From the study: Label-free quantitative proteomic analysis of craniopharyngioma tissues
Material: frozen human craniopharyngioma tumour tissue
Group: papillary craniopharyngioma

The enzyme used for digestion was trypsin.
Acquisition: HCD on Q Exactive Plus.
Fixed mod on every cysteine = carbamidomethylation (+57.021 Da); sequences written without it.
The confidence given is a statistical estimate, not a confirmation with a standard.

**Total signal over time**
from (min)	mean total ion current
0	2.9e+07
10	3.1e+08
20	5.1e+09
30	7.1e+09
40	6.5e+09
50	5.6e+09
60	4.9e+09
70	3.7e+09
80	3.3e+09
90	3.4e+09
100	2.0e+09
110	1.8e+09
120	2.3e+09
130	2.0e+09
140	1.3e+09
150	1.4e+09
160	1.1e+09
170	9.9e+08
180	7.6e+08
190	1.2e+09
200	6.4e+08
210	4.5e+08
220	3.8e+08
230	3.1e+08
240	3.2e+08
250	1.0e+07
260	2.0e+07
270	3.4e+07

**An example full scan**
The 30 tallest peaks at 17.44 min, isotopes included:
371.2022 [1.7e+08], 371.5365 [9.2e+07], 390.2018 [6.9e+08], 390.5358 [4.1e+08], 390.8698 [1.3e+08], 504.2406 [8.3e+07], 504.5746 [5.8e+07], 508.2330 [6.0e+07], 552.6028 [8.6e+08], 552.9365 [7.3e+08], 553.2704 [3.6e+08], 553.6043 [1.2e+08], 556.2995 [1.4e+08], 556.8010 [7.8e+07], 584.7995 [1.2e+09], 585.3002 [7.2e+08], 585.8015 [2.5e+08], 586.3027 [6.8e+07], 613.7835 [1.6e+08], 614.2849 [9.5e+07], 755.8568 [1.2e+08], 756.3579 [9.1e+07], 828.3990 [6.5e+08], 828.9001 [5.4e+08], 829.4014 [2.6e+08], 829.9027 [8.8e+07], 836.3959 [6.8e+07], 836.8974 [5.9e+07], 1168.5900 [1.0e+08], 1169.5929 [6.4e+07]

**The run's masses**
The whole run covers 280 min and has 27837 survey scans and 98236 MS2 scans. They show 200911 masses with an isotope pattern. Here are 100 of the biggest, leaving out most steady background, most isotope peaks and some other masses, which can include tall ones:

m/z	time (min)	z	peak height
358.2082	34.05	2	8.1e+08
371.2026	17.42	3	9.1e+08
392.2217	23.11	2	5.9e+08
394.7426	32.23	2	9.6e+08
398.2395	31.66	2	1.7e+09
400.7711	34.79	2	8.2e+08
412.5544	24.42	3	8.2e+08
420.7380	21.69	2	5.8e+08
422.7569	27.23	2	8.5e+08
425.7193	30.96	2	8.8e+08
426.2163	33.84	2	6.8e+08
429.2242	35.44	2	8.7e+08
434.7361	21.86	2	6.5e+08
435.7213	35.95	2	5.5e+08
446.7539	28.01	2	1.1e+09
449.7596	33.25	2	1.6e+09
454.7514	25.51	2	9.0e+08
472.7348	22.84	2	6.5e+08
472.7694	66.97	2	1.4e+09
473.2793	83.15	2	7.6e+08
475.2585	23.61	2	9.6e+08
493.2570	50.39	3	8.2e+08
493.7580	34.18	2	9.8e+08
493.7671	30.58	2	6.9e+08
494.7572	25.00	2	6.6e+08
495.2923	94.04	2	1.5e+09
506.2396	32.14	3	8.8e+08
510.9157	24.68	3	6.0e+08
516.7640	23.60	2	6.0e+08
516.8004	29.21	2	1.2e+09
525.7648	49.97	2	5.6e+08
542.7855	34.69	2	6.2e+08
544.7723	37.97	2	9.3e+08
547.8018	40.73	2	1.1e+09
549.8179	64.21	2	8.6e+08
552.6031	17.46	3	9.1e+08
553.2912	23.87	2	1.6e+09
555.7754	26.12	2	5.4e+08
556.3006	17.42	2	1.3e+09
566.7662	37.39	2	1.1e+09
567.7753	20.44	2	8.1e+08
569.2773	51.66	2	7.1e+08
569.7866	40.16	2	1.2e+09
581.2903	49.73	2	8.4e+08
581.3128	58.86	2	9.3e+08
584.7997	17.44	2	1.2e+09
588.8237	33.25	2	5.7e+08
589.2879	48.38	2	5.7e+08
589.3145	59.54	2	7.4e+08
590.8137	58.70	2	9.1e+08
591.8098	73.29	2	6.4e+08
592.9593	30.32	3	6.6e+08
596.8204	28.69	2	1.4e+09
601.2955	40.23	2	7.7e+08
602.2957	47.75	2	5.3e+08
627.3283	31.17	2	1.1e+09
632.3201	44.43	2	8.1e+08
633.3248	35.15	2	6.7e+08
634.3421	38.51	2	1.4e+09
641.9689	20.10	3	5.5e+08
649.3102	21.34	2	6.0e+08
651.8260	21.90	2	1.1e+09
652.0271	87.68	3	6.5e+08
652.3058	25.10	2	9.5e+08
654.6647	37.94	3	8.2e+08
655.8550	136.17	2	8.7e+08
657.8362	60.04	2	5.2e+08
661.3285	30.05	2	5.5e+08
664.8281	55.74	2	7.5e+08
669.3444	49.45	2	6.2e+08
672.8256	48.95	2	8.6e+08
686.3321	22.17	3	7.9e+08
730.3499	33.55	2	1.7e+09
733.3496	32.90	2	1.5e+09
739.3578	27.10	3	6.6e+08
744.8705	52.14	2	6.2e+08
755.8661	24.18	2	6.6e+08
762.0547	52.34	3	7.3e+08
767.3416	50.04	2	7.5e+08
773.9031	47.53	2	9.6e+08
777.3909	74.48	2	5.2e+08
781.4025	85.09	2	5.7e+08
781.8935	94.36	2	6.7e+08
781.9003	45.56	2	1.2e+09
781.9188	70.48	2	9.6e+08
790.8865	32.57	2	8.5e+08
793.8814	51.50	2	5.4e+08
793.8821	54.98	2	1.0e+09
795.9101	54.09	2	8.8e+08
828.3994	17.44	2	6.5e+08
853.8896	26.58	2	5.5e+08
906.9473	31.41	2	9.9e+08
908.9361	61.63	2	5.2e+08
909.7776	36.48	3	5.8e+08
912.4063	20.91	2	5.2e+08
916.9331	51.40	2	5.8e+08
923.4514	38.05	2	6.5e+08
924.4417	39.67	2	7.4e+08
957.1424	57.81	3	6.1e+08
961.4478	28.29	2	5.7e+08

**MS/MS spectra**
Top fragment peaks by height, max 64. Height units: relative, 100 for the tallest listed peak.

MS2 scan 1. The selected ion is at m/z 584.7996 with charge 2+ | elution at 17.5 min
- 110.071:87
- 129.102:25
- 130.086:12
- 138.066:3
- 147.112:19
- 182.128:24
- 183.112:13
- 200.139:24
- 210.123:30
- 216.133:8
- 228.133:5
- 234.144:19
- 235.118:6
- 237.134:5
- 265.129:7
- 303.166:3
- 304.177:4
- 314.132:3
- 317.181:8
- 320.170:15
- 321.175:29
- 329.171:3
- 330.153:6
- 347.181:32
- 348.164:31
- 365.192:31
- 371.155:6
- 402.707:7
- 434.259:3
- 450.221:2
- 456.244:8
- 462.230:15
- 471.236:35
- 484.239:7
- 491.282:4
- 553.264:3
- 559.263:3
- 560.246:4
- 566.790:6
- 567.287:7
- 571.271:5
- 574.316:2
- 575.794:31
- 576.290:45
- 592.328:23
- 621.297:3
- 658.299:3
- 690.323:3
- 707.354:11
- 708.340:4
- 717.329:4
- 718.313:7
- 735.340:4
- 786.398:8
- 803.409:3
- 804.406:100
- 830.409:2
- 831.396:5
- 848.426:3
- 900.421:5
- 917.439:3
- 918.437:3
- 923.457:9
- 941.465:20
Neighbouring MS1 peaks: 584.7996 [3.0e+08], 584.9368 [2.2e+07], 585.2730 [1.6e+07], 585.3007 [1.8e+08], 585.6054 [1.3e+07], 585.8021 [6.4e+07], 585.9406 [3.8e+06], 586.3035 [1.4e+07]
Ion assignments:
y8: 804.406
H immonium: 110.071
p-NH3(2+): 576.290
y9(2+): 471.236
b3-H2O: 347.181
b3-NH3: 348.164
b3: 365.192
p-H2O(2+): 575.794
b2-H2O: 210.123
y3: 321.175
y1-H2O: 129.102
a2: 200.139
y6: 592.328
y9: 941.465
y1: 147.112
y2: 234.144
y9-H2O(2+): 462.230
y1-NH3: 130.086
y7: 707.354
y9-H2O: 923.457
y8-H2O: 786.398
y2-H2O: 216.133
y8(2+): 402.707
b7-NH3: 718.313
internal-PDTGI: 484.239
internal-PDTG: 371.155
internal-HP: 235.118
b2: 228.133
internal-VH: 237.134
b8-NH3: 831.396
internal-PDTGIS: 571.271
b7: 735.340
b7-H2O: 717.329
b5-NH3: 560.246
y5: 491.282
y4: 434.259
b9-H2O+i: 918.437
b8: 848.426
internal-PDT: 314.132
b5-H2O: 559.263
y7-NH3: 690.323
y3-H2O: 303.166
b9-H2O: 917.439
y6-H2O: 574.316
b8-H2O: 830.409
Best match: QVHPDTGISSK
How sure: firm, 99%

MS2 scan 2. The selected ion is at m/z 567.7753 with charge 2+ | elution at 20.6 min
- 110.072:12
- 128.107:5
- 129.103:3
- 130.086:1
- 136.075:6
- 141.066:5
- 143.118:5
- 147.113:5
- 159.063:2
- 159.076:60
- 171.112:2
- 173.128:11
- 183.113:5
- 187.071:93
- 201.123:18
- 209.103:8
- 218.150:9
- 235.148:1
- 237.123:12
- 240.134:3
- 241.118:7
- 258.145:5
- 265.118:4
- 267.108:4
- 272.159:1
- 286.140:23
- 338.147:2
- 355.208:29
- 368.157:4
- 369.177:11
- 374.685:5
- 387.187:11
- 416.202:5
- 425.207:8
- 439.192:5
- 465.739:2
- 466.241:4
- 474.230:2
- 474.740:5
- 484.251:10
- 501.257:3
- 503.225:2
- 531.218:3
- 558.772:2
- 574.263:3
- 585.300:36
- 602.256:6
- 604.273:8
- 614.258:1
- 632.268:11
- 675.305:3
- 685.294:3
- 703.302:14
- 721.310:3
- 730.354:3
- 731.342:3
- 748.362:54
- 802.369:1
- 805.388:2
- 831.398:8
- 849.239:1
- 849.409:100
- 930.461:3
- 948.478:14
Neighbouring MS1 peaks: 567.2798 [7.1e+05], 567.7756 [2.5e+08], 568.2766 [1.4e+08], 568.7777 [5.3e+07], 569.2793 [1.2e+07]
Ion assignments:
y7: 849.409
b2: 187.071
a2: 159.076
y6: 748.362
y5: 585.300
y3: 355.208
b3: 286.140
y2-NH3: 201.123
y8: 948.478
H immonium: 110.072
internal-TY-CO: 237.123
b4-H2O: 369.177
b4: 387.187
y4: 484.251
y2: 218.150
internal-HA: 209.103
y7(2+): 425.207
y7-H2O: 831.398
Y immonium: 136.075
y8(2+): 474.740
a3: 258.145
y1: 147.113
y6(2+): 374.685
internal-TEHA: 439.192
y7-H2O(2+): 416.202
internal-AV-CO: 143.118
y4-H2O: 466.241
internal-TY: 265.118
internal-EH: 267.108
internal-TEH: 368.157
y8-H2O: 930.461
y6-H2O: 730.354
y6-NH3: 731.342
internal-YTEH: 531.218
y9-H2O(2+): 501.257
y1-H2O: 129.103
internal-EHA: 338.147
internal-AV: 171.112
p-H2O(2+): 558.772
y8-H2O(2+): 465.739
y1-NH3: 130.086
internal-AVT: 272.159
Best match: DAVTYTEHAK
How sure: firm, 99%

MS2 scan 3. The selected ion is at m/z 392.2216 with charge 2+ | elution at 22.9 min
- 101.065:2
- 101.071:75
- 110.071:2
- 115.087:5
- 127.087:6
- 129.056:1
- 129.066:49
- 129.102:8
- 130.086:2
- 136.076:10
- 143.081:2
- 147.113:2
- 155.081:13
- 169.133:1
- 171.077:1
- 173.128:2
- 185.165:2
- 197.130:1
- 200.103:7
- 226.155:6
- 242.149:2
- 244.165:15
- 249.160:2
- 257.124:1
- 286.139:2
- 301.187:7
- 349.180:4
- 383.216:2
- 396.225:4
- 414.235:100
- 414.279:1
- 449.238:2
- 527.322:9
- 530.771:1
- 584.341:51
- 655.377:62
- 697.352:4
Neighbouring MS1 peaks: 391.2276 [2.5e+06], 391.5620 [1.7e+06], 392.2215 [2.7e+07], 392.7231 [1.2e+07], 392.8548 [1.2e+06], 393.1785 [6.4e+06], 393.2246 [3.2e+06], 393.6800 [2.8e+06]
Ion assignments:
a2: 101.071
y7: 655.377
b2: 129.066
y2: 244.165
internal-PG: 155.081
y1-H2O: 129.102
y3: 301.187
y2-H2O: 226.155
internal-PG-CO: 127.087
y1: 147.113
y1-NH3: 130.086
p-H2O(2+): 383.216
y5-H2O(2+): 242.149
Best match: GAPGVTGPK
How sure: good, 95%

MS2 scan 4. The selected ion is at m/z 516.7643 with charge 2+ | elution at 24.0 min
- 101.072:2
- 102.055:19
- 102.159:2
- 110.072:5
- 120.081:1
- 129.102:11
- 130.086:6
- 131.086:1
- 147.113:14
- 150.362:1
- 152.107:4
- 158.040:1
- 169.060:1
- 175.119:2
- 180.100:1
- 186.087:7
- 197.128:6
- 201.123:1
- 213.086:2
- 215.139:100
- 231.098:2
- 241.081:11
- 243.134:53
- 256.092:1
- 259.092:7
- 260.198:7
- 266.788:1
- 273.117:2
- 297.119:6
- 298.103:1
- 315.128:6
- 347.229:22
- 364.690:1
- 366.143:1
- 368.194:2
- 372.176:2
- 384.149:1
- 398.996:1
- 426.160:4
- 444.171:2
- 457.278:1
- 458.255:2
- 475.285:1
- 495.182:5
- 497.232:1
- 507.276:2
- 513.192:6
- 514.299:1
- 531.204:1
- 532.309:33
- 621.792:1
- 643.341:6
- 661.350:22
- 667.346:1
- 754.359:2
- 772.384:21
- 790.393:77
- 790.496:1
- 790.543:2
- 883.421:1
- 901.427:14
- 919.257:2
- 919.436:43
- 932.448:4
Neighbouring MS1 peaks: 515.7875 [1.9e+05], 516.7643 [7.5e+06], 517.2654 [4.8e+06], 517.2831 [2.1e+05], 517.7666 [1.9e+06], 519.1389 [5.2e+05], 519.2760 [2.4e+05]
Ion assignments:
a2: 215.139
y7: 790.393
b2: 243.134
y8: 919.436
y5: 532.309
y3: 347.229
y6: 661.350
y7-H2O: 772.384
E immonium: 102.055
y1: 147.113
y8-H2O: 901.427
y1-H2O: 129.102
internal-EE-H2O: 241.081
internal-GQ: 186.087
y2: 260.198
internal-EE: 259.092
internal-EGQ-H2O: 297.119
y1-NH3: 130.086
y6-H2O: 643.341
internal-EGQ: 315.128
internal-EEGQ: 444.171
b3: 372.176
internal-GQS: 273.117
internal-EE-CO: 231.098
Q immonium: 101.072
y4: 475.285
internal-SL: 201.123
y4-H2O: 457.278
y5-H2O: 514.299
Best match: LEEEGQSLK
How sure: firm, 99%

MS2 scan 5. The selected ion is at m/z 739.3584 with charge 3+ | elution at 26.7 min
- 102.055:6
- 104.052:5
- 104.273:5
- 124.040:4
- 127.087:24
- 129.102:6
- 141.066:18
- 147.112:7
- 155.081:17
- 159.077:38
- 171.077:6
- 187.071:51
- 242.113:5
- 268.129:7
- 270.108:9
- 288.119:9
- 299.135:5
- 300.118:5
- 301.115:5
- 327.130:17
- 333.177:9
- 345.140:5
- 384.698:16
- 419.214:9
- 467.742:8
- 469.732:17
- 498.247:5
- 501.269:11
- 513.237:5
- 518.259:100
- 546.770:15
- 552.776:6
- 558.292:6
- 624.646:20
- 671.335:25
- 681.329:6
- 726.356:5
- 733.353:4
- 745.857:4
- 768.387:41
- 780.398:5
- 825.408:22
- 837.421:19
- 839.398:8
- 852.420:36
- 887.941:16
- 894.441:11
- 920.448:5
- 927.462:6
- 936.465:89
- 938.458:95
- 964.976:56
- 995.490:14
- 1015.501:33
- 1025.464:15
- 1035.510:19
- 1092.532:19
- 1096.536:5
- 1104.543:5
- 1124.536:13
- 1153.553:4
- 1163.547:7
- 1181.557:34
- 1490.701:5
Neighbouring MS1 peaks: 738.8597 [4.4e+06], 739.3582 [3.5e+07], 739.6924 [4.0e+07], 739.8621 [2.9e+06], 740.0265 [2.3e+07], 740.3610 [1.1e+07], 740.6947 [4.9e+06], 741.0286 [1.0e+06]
Ion assignments:
y11(2+): 518.259
y10: 938.458
y20(2+): 936.465
y21(2+): 964.976
b2: 187.071
y8: 768.387
a2: 159.077
y18(2+): 852.420
b13: 1181.557
y22(2+): 1015.501
y7: 671.335
internal-GP-CO: 127.087
y9: 825.408
y12: 1092.532
y11: 1035.510
internal-GP: 155.081
b4-H2O: 327.130
y10(2+): 469.732
y8(2+): 384.698
y19(2+): 887.941
b11: 1025.464
y12(2+): 546.770
b12: 1124.536
y5: 501.269
y3: 333.177
b3-H2O: 270.108
b3: 288.119
b9: 839.398
b13-H2O: 1163.547
internal-GPP(ox): 268.129
y1: 147.112
internal-P(ox)G: 171.077
y1-H2O: 129.102
y6: 558.292
E immonium: 102.055
y20-H2O(2+): 927.462
a12: 1096.536
b4: 345.140
internal-P(ox)GE: 300.118
y16: 1490.701
y10-H2O: 920.448
b8: 726.356
y16(2+): 745.857
p-H2O(3+): 733.353
a13: 1153.553
Best match: GETGPAGRP(ox)GEVGPP(ox)GPP(ox)GPAGEK
How sure: good, 85%
Lower-ranked matches: another sequence or form, speculative, 15%

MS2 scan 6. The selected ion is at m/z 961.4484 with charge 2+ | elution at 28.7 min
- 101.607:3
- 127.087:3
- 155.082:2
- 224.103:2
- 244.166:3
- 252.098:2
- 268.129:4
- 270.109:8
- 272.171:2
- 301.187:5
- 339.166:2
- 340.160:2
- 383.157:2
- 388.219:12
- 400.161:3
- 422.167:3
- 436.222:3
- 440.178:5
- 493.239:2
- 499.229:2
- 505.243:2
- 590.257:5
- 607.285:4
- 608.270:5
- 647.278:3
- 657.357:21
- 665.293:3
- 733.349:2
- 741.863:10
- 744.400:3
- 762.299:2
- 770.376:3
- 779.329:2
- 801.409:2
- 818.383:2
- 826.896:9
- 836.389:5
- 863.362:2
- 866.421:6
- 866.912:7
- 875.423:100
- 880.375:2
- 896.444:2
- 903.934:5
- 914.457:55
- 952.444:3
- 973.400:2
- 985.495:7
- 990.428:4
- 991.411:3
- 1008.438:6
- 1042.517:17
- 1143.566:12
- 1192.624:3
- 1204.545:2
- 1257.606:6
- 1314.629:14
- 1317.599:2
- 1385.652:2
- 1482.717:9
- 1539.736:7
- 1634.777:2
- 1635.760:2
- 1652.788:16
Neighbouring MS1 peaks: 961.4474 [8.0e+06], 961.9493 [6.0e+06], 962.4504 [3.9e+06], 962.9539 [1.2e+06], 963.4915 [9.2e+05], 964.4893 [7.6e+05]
Ion assignments:
y20(2+): 875.423
y10: 914.457
y7: 657.357
y12: 1042.517
y19: 1652.788
y15: 1314.629
y13: 1143.566
y4: 388.219
y17(2+): 741.863
y19(2+): 826.896
y17: 1482.717
b3: 270.109
y18: 1539.736
y20-NH3(2+): 866.912
y11: 985.495
y14: 1257.606
y20-H2O(2+): 866.421
b12: 1008.438
y21(2+): 903.934
b5: 440.178
y3: 301.187
b7-H2O: 590.257
b7: 608.270
b12-H2O: 990.428
internal-GPP(ox): 268.129
b12-NH3: 991.411
b5-H2O: 422.167
y18(2+): 770.376
internal-PP(ox)GPA: 436.222
b8-H2O: 647.278
y2: 244.166
p-H2O(2+): 952.444
internal-GP-CO: 127.087
b8: 665.293
b4: 383.157
b9: 779.329
internal-GP: 155.082
b3-H2O: 252.098
y9: 801.409
b10: 880.375
internal-PP(ox)GPAG: 493.239
y19-NH3: 1635.760
internal-P(ox)GPA: 339.166
y19-NH3(2+): 818.383
y17-NH3(2+): 733.349
y10-H2O: 896.444
b9-NH3: 762.299
y19-H2O: 1634.777
internal-PAGN: 340.160
Best match: DGPP(ox)GPAGNTGAP(ox)GSP(ox)GVSGPK
How sure: fair, 75%
Lower-ranked matches: another sequence or form, speculative, 25%

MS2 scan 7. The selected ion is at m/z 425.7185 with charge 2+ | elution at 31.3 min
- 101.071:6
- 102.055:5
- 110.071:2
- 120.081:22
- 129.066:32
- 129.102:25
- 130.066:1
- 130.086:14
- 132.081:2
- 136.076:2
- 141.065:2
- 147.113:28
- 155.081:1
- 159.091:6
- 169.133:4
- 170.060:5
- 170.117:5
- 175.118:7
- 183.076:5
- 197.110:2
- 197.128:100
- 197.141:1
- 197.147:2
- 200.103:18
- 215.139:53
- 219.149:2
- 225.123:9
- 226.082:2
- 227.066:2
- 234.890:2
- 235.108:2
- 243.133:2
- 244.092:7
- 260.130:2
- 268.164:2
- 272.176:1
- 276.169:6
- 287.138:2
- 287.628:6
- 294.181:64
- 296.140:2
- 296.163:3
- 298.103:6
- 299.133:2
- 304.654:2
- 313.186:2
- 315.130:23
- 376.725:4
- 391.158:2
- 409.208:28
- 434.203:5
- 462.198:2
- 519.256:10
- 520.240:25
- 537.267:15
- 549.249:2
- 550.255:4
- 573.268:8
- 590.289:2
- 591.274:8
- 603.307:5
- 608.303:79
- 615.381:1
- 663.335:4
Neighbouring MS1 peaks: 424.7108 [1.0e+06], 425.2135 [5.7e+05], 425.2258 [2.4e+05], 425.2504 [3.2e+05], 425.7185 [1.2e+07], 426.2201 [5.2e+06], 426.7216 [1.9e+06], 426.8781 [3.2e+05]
Ion assignments:
y5: 608.303
y2: 294.181
a2: 215.139
y1: 147.113
y3: 409.208
y1-H2O: 129.102
y4-NH3: 520.240
internal-AQD: 315.130
F immonium: 120.081
internal-AQ: 200.103
y4: 537.267
y1-NH3: 130.086
y4-H2O: 519.256
b2-H2O: 225.123
y5-NH3: 591.274
internal-QD: 244.092
y2-H2O: 276.169
Q immonium: 101.071
a1: 102.055
b3-H2O: 296.163
b2: 243.133
internal-IAQ: 313.186
internal-AQDF: 462.198
internal-QDF: 391.158
y5(2+): 304.654
y5-NH3(2+): 296.140
y4-H2O(2+): 260.130
y5-H2O: 590.289
Best match: EIAQDFK
How sure: firm, 98%

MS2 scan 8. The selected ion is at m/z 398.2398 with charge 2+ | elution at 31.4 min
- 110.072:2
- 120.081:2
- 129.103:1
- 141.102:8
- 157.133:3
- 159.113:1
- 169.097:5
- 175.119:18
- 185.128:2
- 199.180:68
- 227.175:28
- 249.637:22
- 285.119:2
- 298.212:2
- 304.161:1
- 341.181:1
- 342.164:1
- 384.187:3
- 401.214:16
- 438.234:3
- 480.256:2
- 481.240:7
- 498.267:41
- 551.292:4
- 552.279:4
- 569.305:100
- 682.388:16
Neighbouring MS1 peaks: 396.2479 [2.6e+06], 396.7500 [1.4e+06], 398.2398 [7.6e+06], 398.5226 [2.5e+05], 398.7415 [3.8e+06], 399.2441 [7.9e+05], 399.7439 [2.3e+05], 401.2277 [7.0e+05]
Ion assignments:
y5: 569.305
a2: 199.180
y4: 498.267
b2: 227.175
y4(2+): 249.637
y1: 175.119
y3: 401.214
y6: 682.388
internal-AP-CO: 141.102
y4-NH3: 481.240
internal-AP: 169.097
y5-NH3: 552.279
y5-H2O: 551.292
y3-NH3: 384.187
internal-IA-CO: 157.133
b3: 298.212
internal-IA: 185.128
y4-H2O: 480.256
y2: 304.161
Best match: IIAPPER
How sure: firm, 99%

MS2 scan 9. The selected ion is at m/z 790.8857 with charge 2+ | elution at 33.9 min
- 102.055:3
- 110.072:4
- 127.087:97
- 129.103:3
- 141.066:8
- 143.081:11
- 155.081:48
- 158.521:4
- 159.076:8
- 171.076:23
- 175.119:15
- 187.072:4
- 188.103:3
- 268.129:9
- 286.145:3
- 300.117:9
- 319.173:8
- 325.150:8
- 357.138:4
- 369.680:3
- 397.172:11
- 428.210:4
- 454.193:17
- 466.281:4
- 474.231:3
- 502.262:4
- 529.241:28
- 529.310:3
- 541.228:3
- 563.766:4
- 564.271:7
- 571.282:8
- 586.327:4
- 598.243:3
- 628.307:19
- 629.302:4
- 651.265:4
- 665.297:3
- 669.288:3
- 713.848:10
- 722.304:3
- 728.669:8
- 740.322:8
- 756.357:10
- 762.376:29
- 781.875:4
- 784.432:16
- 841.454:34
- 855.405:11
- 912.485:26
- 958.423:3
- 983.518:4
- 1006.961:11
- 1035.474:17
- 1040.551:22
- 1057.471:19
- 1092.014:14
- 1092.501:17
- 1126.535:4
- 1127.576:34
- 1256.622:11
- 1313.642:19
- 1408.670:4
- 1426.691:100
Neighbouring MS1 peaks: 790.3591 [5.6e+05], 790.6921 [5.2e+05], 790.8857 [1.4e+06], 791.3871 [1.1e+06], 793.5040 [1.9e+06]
Ion assignments:
y16: 1426.691
a2: 127.087
b2: 155.081
y13: 1127.576
y9: 841.454
y17(2+): 762.376
y10: 912.485
internal-P(ox)G: 171.076
y12: 1040.551
y15: 1313.642
b5: 454.193
y8: 784.432
y1: 175.119
internal-PP(ox)GE: 397.172
y14: 1256.622
internal-AA: 143.081
y16(2+): 713.848
b3: 268.129
internal-P(ox)GE: 300.117
b9: 740.322
internal-TG-H2O: 141.066
y3: 319.173
b4: 325.150
internal-TG: 159.076
y11: 983.518
internal-GE: 187.072
y6: 586.327
b8-H2O: 651.265
p-H2O(2+): 781.875
y16-H2O: 1408.670
E immonium: 102.055
y5: 529.310
b7: 598.243
b8: 669.288
b6: 541.228
b9-H2O: 722.304
Best match: GPP(ox)GESGAAGPTGPIGSR
How sure: good, 90%

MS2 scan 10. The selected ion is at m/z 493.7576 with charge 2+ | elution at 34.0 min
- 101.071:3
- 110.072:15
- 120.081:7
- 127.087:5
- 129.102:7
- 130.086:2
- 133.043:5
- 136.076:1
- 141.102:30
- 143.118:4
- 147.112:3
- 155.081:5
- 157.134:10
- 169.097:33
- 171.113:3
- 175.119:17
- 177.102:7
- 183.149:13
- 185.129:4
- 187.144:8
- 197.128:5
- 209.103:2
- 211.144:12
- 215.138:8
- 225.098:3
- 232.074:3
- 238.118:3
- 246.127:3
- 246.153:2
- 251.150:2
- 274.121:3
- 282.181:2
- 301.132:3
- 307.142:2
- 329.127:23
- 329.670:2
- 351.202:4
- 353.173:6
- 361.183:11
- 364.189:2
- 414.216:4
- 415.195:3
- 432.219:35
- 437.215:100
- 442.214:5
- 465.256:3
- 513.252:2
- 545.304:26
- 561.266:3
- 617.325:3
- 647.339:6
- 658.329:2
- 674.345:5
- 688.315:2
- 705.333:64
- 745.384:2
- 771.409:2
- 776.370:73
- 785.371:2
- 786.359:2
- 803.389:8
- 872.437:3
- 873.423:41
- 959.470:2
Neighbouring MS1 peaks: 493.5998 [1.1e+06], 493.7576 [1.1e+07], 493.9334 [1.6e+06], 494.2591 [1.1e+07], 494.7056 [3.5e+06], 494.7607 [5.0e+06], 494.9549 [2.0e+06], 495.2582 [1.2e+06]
Ion assignments:
y8(2+): 437.215
y7: 776.370
y6: 705.333
y8: 873.423
y4: 432.219
internal-PA: 169.097
internal-PA-CO: 141.102
y5: 545.304
internal-PAC: 329.127
y1: 175.119
a2: 183.149
b2: 211.144
y3: 361.183
internal-IA-CO: 157.134
y6(2+): 353.173
C(cam) immonium: 133.043
b4: 442.214
internal-IA: 185.129
a4: 414.216
internal-CI-CO: 246.127
y4-NH3: 415.195
internal-CI: 274.121
internal-AC: 232.074
internal-PACIA: 513.252
b3: 282.181
Best match: IPACIAGER
How sure: firm, 99%

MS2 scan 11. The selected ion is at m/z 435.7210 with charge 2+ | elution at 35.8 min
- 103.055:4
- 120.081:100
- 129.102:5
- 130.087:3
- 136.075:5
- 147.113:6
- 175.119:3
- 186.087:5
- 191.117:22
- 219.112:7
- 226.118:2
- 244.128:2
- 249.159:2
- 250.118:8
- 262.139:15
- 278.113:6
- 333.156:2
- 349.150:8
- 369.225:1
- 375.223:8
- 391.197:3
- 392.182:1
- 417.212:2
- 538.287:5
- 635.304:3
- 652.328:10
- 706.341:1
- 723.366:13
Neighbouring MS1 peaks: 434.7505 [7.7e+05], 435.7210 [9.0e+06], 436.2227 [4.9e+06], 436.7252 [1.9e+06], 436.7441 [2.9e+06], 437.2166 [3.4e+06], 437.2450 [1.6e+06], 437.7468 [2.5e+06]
Ion assignments:
F immonium: 120.081
a2: 191.117
y2: 262.139
y6: 723.366
y5: 652.328
y3: 375.223
internal-ANY: 349.150
internal-NY-CO: 250.118
b2: 219.112
internal-NY: 278.113
y1: 147.113
Y immonium: 136.075
y4: 538.287
internal-AN: 186.087
y1-H2O: 129.102
y5-NH3: 635.304
internal-NYI: 391.197
y1-NH3: 130.087
b3: 333.156
y2-H2O: 244.128
internal-YID: 392.182
y6-NH3: 706.341
Best match: FANYIDK
How sure: firm, 99%

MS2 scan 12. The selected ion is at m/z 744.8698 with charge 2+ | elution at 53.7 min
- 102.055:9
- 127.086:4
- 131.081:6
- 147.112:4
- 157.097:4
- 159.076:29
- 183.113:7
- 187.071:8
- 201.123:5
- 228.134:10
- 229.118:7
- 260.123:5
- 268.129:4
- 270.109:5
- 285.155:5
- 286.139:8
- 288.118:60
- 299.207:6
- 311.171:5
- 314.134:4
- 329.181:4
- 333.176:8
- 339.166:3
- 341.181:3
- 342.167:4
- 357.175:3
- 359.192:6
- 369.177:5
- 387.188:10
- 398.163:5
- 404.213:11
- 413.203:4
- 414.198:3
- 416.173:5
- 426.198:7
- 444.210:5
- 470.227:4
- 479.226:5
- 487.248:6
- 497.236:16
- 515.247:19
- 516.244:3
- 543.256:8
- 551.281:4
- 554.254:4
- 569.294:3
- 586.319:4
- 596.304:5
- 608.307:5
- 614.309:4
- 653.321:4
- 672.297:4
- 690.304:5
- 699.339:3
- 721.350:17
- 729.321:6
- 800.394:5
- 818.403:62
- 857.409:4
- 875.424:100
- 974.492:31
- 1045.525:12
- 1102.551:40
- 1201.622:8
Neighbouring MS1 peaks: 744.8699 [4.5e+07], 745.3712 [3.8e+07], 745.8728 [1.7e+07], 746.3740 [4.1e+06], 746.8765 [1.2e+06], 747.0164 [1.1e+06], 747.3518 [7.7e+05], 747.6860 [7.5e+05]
Ion assignments:
y6: 875.424
y7: 974.492
b4: 515.247
b4-H2O: 497.236
y3-H2O: 387.188
E immonium: 102.055
a4: 487.248
b6: 800.394
b5-H2O: 596.304
y1: 147.112
b7-NH3(2+): 470.227
b5: 614.309
y6-H2O: 857.409
a5: 586.319
Best match: QEEKVWRQEEK
How sure: tentative, 55%
Lower-ranked matches: another sequence or form, tentative, 45%

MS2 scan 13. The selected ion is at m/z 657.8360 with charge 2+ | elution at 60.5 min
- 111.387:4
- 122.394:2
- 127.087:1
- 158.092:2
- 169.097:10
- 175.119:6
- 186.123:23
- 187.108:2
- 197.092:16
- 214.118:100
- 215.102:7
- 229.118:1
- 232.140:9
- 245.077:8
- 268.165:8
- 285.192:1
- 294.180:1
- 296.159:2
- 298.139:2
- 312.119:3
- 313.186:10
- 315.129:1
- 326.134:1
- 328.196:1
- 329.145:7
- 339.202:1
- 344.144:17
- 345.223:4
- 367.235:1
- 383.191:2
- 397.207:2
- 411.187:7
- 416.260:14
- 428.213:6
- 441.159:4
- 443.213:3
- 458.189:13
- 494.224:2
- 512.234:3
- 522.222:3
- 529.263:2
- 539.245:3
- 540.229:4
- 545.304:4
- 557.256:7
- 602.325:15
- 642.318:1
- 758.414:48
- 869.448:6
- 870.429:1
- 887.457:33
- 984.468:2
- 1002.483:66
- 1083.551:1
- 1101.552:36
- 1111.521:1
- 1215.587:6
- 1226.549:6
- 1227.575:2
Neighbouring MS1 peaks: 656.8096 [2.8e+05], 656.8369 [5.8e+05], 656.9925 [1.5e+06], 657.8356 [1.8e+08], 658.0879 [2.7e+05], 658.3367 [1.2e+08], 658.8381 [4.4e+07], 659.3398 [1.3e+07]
Ion assignments:
b2: 214.118
y10: 1002.483
y8: 758.414
y11: 1101.552
y9: 887.457
a2: 186.123
internal-VDE: 344.144
b2-NH3: 197.092
y6: 602.325
y4: 416.260
internal-NVDE: 458.189
b3: 313.186
y2: 232.140
internal-DE: 245.077
b4-NH3: 411.187
internal-NVD: 329.145
internal-VD: 215.102
b5: 557.256
y1: 175.119
y9-H2O: 869.448
y12: 1215.587
b4: 428.213
y3: 345.223
b5-NH3: 540.229
y5: 545.304
internal-VDEV: 443.213
b5-H2O: 539.245
a5: 529.263
y10-H2O: 984.468
y1-NH3: 158.092
internal-VD-CO: 187.108
b3-NH3: 296.159
internal-GGEA: 315.129
internal-EV: 229.118
y9-NH3: 870.429
y7-NH3: 642.318
a3: 285.192
internal-VDE-H2O: 326.134
y3-NH3: 328.196
Best match: VNVDEVGGEALGR
How sure: firm, 99%

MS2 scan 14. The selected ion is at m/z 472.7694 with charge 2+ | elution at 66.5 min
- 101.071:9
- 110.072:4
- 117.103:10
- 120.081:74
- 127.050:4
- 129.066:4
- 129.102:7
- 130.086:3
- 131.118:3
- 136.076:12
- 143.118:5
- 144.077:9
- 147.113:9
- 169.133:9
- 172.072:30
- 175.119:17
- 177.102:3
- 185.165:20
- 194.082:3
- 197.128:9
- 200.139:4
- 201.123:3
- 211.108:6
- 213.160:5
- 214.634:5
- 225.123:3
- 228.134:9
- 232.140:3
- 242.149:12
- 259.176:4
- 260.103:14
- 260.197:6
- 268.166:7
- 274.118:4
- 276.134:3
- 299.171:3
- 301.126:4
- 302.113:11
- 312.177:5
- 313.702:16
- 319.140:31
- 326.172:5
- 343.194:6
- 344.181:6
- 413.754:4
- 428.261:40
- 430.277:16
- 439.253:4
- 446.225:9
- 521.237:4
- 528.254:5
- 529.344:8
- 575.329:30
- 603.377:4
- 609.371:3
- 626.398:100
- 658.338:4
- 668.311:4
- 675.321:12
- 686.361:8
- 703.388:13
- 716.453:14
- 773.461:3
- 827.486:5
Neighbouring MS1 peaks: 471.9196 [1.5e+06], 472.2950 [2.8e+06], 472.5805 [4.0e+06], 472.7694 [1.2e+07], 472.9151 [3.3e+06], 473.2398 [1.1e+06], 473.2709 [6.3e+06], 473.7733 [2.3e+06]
Ion assignments:
y6: 626.398
F immonium: 120.081
b3: 319.140
b2: 172.072
y1: 175.119
y6(2+): 313.702
y4: 430.277
b3-NH3: 302.113
a2: 144.077
internal-PV-CO: 169.133
internal-PV: 197.128
y5: 529.344
internal-PVA: 268.166
b3-H2O: 301.126
y6-NH3: 609.371
y7: 773.461
Best match: NGFPVALAR
How sure: firm, 98%

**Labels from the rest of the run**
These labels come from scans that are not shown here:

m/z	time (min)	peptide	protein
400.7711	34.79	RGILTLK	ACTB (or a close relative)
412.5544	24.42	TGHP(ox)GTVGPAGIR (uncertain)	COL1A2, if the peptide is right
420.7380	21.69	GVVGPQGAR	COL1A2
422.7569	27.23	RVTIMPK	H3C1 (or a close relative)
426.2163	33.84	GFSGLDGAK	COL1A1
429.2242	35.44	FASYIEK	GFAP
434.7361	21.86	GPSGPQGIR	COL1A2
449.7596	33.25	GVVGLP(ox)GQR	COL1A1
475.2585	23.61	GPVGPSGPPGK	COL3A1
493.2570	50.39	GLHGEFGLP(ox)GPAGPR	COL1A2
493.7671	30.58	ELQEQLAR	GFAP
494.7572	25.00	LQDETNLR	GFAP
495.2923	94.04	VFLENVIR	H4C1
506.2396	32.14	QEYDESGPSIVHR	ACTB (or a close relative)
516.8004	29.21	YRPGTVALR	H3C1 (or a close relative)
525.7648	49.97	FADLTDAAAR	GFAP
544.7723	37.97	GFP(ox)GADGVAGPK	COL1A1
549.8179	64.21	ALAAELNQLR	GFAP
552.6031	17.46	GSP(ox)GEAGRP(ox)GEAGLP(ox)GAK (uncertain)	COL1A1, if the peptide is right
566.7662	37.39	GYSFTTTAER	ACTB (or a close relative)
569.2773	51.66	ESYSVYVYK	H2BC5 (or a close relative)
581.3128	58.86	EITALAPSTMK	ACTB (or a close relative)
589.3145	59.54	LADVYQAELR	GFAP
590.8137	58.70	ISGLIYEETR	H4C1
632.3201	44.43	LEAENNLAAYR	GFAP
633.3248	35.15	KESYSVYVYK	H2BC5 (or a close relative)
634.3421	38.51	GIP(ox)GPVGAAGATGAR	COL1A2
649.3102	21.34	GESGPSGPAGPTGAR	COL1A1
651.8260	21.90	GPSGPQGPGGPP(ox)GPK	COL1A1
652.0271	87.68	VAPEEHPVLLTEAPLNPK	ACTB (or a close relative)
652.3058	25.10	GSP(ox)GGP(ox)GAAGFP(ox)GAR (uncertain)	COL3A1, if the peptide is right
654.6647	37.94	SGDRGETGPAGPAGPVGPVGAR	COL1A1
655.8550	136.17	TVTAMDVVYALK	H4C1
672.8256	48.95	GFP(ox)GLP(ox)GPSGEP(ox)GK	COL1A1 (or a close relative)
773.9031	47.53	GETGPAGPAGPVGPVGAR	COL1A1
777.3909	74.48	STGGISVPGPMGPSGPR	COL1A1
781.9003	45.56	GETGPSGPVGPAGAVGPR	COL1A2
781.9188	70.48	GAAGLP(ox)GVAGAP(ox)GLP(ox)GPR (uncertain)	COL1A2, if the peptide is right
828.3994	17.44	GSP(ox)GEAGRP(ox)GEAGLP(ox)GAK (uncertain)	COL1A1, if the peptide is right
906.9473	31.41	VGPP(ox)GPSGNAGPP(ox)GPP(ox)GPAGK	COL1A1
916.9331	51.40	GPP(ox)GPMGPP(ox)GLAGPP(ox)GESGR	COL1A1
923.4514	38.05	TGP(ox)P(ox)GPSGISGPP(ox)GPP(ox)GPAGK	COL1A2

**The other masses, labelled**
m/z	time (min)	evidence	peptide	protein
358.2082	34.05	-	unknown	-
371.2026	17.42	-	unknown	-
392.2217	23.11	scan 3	GAPGVTGPK	COL4A2
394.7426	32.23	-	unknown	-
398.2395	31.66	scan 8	IIAPPER	ACTB (or a close relative)
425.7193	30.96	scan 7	EIAQDFK	H3C1 (or a close relative)
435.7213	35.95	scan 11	FANYIDK	VIM
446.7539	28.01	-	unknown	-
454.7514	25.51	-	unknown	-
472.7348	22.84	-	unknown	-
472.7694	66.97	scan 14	NGFPVALAR	MPO
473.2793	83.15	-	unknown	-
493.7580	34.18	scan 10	IPACIAGER	DEFA3 (or a close relative)
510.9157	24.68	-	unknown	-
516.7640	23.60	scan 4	LEEEGQSLK	GFAP
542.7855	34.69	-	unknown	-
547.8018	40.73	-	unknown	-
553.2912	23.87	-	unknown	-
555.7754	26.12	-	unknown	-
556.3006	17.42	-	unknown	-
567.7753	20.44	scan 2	DAVTYTEHAK	H4C1
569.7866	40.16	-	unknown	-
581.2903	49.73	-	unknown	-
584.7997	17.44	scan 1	QVHPDTGISSK	H2BC5 (or a close relative)
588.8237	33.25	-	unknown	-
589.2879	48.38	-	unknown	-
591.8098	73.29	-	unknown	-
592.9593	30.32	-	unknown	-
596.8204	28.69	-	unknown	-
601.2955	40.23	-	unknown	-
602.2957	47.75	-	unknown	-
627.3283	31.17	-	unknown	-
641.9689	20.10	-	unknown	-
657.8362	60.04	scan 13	VNVDEVGGEALGR	HBB (or a close relative)
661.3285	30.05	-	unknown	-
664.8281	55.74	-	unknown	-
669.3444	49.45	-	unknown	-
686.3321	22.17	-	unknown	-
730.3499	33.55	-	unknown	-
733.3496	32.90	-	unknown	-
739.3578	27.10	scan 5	GETGPAGRP(ox)GEVGPP(ox)GPP(ox)GPAGEK	COL1A1
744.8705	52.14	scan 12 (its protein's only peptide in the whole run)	QEEKVWRQEEK (uncertain)	GOLGA6L1 (or a close relative), if the peptide is right (rests on one peptide)
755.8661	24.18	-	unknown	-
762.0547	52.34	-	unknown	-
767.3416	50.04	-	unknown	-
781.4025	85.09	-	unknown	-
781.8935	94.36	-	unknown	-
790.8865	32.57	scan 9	GPP(ox)GESGAAGPTGPIGSR	COL1A2
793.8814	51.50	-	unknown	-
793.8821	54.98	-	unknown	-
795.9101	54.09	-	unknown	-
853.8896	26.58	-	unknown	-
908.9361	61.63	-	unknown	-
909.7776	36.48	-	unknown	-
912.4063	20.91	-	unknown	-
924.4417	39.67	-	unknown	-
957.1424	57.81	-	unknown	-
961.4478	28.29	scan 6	DGPP(ox)GPAGNTGAP(ox)GSP(ox)GVSGPK (uncertain)	COL3A1, if the peptide is right

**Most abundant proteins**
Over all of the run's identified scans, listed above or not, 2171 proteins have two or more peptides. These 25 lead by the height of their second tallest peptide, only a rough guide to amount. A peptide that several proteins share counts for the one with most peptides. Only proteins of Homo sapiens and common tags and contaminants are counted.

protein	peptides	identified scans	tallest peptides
Collagen alpha-2(I) chain (COL1A2, P08123)	54	178	1.4e+09 1.2e+09 9.6e+08
Histone H2B type 1-D (H2BC5, P58876) (or a close relative)	11	150	1.6e+09 1.2e+09 7.1e+08
Histone H3.1 (H3C1, P68431)	13	42	1.6e+09 1.2e+09 8.8e+08
Actin, cytoplasmic 1 (ACTB, P60709)	67	773	1.7e+09 1.1e+09 9.3e+08
Histone H4 (H4C1, P62805)	18	395	1.5e+09 1.1e+09 9.1e+08
Collagen alpha-1(I) chain (COL1A1, P02452)	56	268	1.6e+09 1.1e+09 9.9e+08
Collagen alpha-1(III) chain (COL3A1, P02461)	48	153	9.6e+08 9.5e+08 5.7e+08
Glial fibrillary acidic protein (GFAP, P14136)	66	783	8.7e+08 8.6e+08 8.1e+08
Hemoglobin subunit beta (HBB, P68871)	15	136	6.6e+08 5.2e+08 4.9e+08
Vimentin (VIM, P08670)	56	526	5.5e+08 5.1e+08 4.1e+08
Histone H2AX (H2AX, P16104) (or a close relative)	16	89	1.5e+09 5.0e+08 4.3e+08
Neutrophil defensin 3 (DEFA3, P59666) (or a close relative)	3	5	9.8e+08 4.8e+08 3.2e+07
Hemoglobin subunit alpha (HBA1, P69905)	12	124	4.9e+08 4.0e+08 3.4e+08
Annexin A2 (ANXA2, P07355)	37	423	4.0e+08 3.5e+08 3.0e+08
Collagen alpha-3(VI) chain (COL6A3, P12111)	156	829	3.6e+08 3.2e+08 2.9e+08
Tubulin alpha-1A chain (TUBA1A, Q71U36) (or a close relative)	38	299	3.2e+08 3.1e+08 1.6e+08
Myosin light polypeptide 6 (MYL6, P60660)	12	50	4.0e+08 2.6e+08 6.6e+07
Myosin-9 (MYH9, P35579)	121	538	4.2e+08 2.4e+08 2.1e+08
Collagen alpha-1(VI) chain (COL6A1, P12109)	51	255	2.4e+08 2.2e+08 2.0e+08
Albumin (ALB, P02768)	50	286	3.1e+08 2.1e+08 2.0e+08
ADP/ATP translocase 1 (SLC25A4, P12235)	21	51	2.5e+08 2.1e+08 1.6e+08
Collagen alpha-2(VI) chain (COL6A2, P12110)	29	166	2.3e+08 1.9e+08 1.7e+08
Actin, alpha cardiac muscle 1 (ACTC1, P68032) (or a close relative)	11	54	2.0e+08 1.9e+08 3.2e+07
Protein S100-A8 (S100A8, P05109)	6	29	1.8e+08 1.8e+08 1.4e+08
Tubulin beta chain (TUBB, P07437)	51	344	2.9e+08 1.6e+08 1.5e+08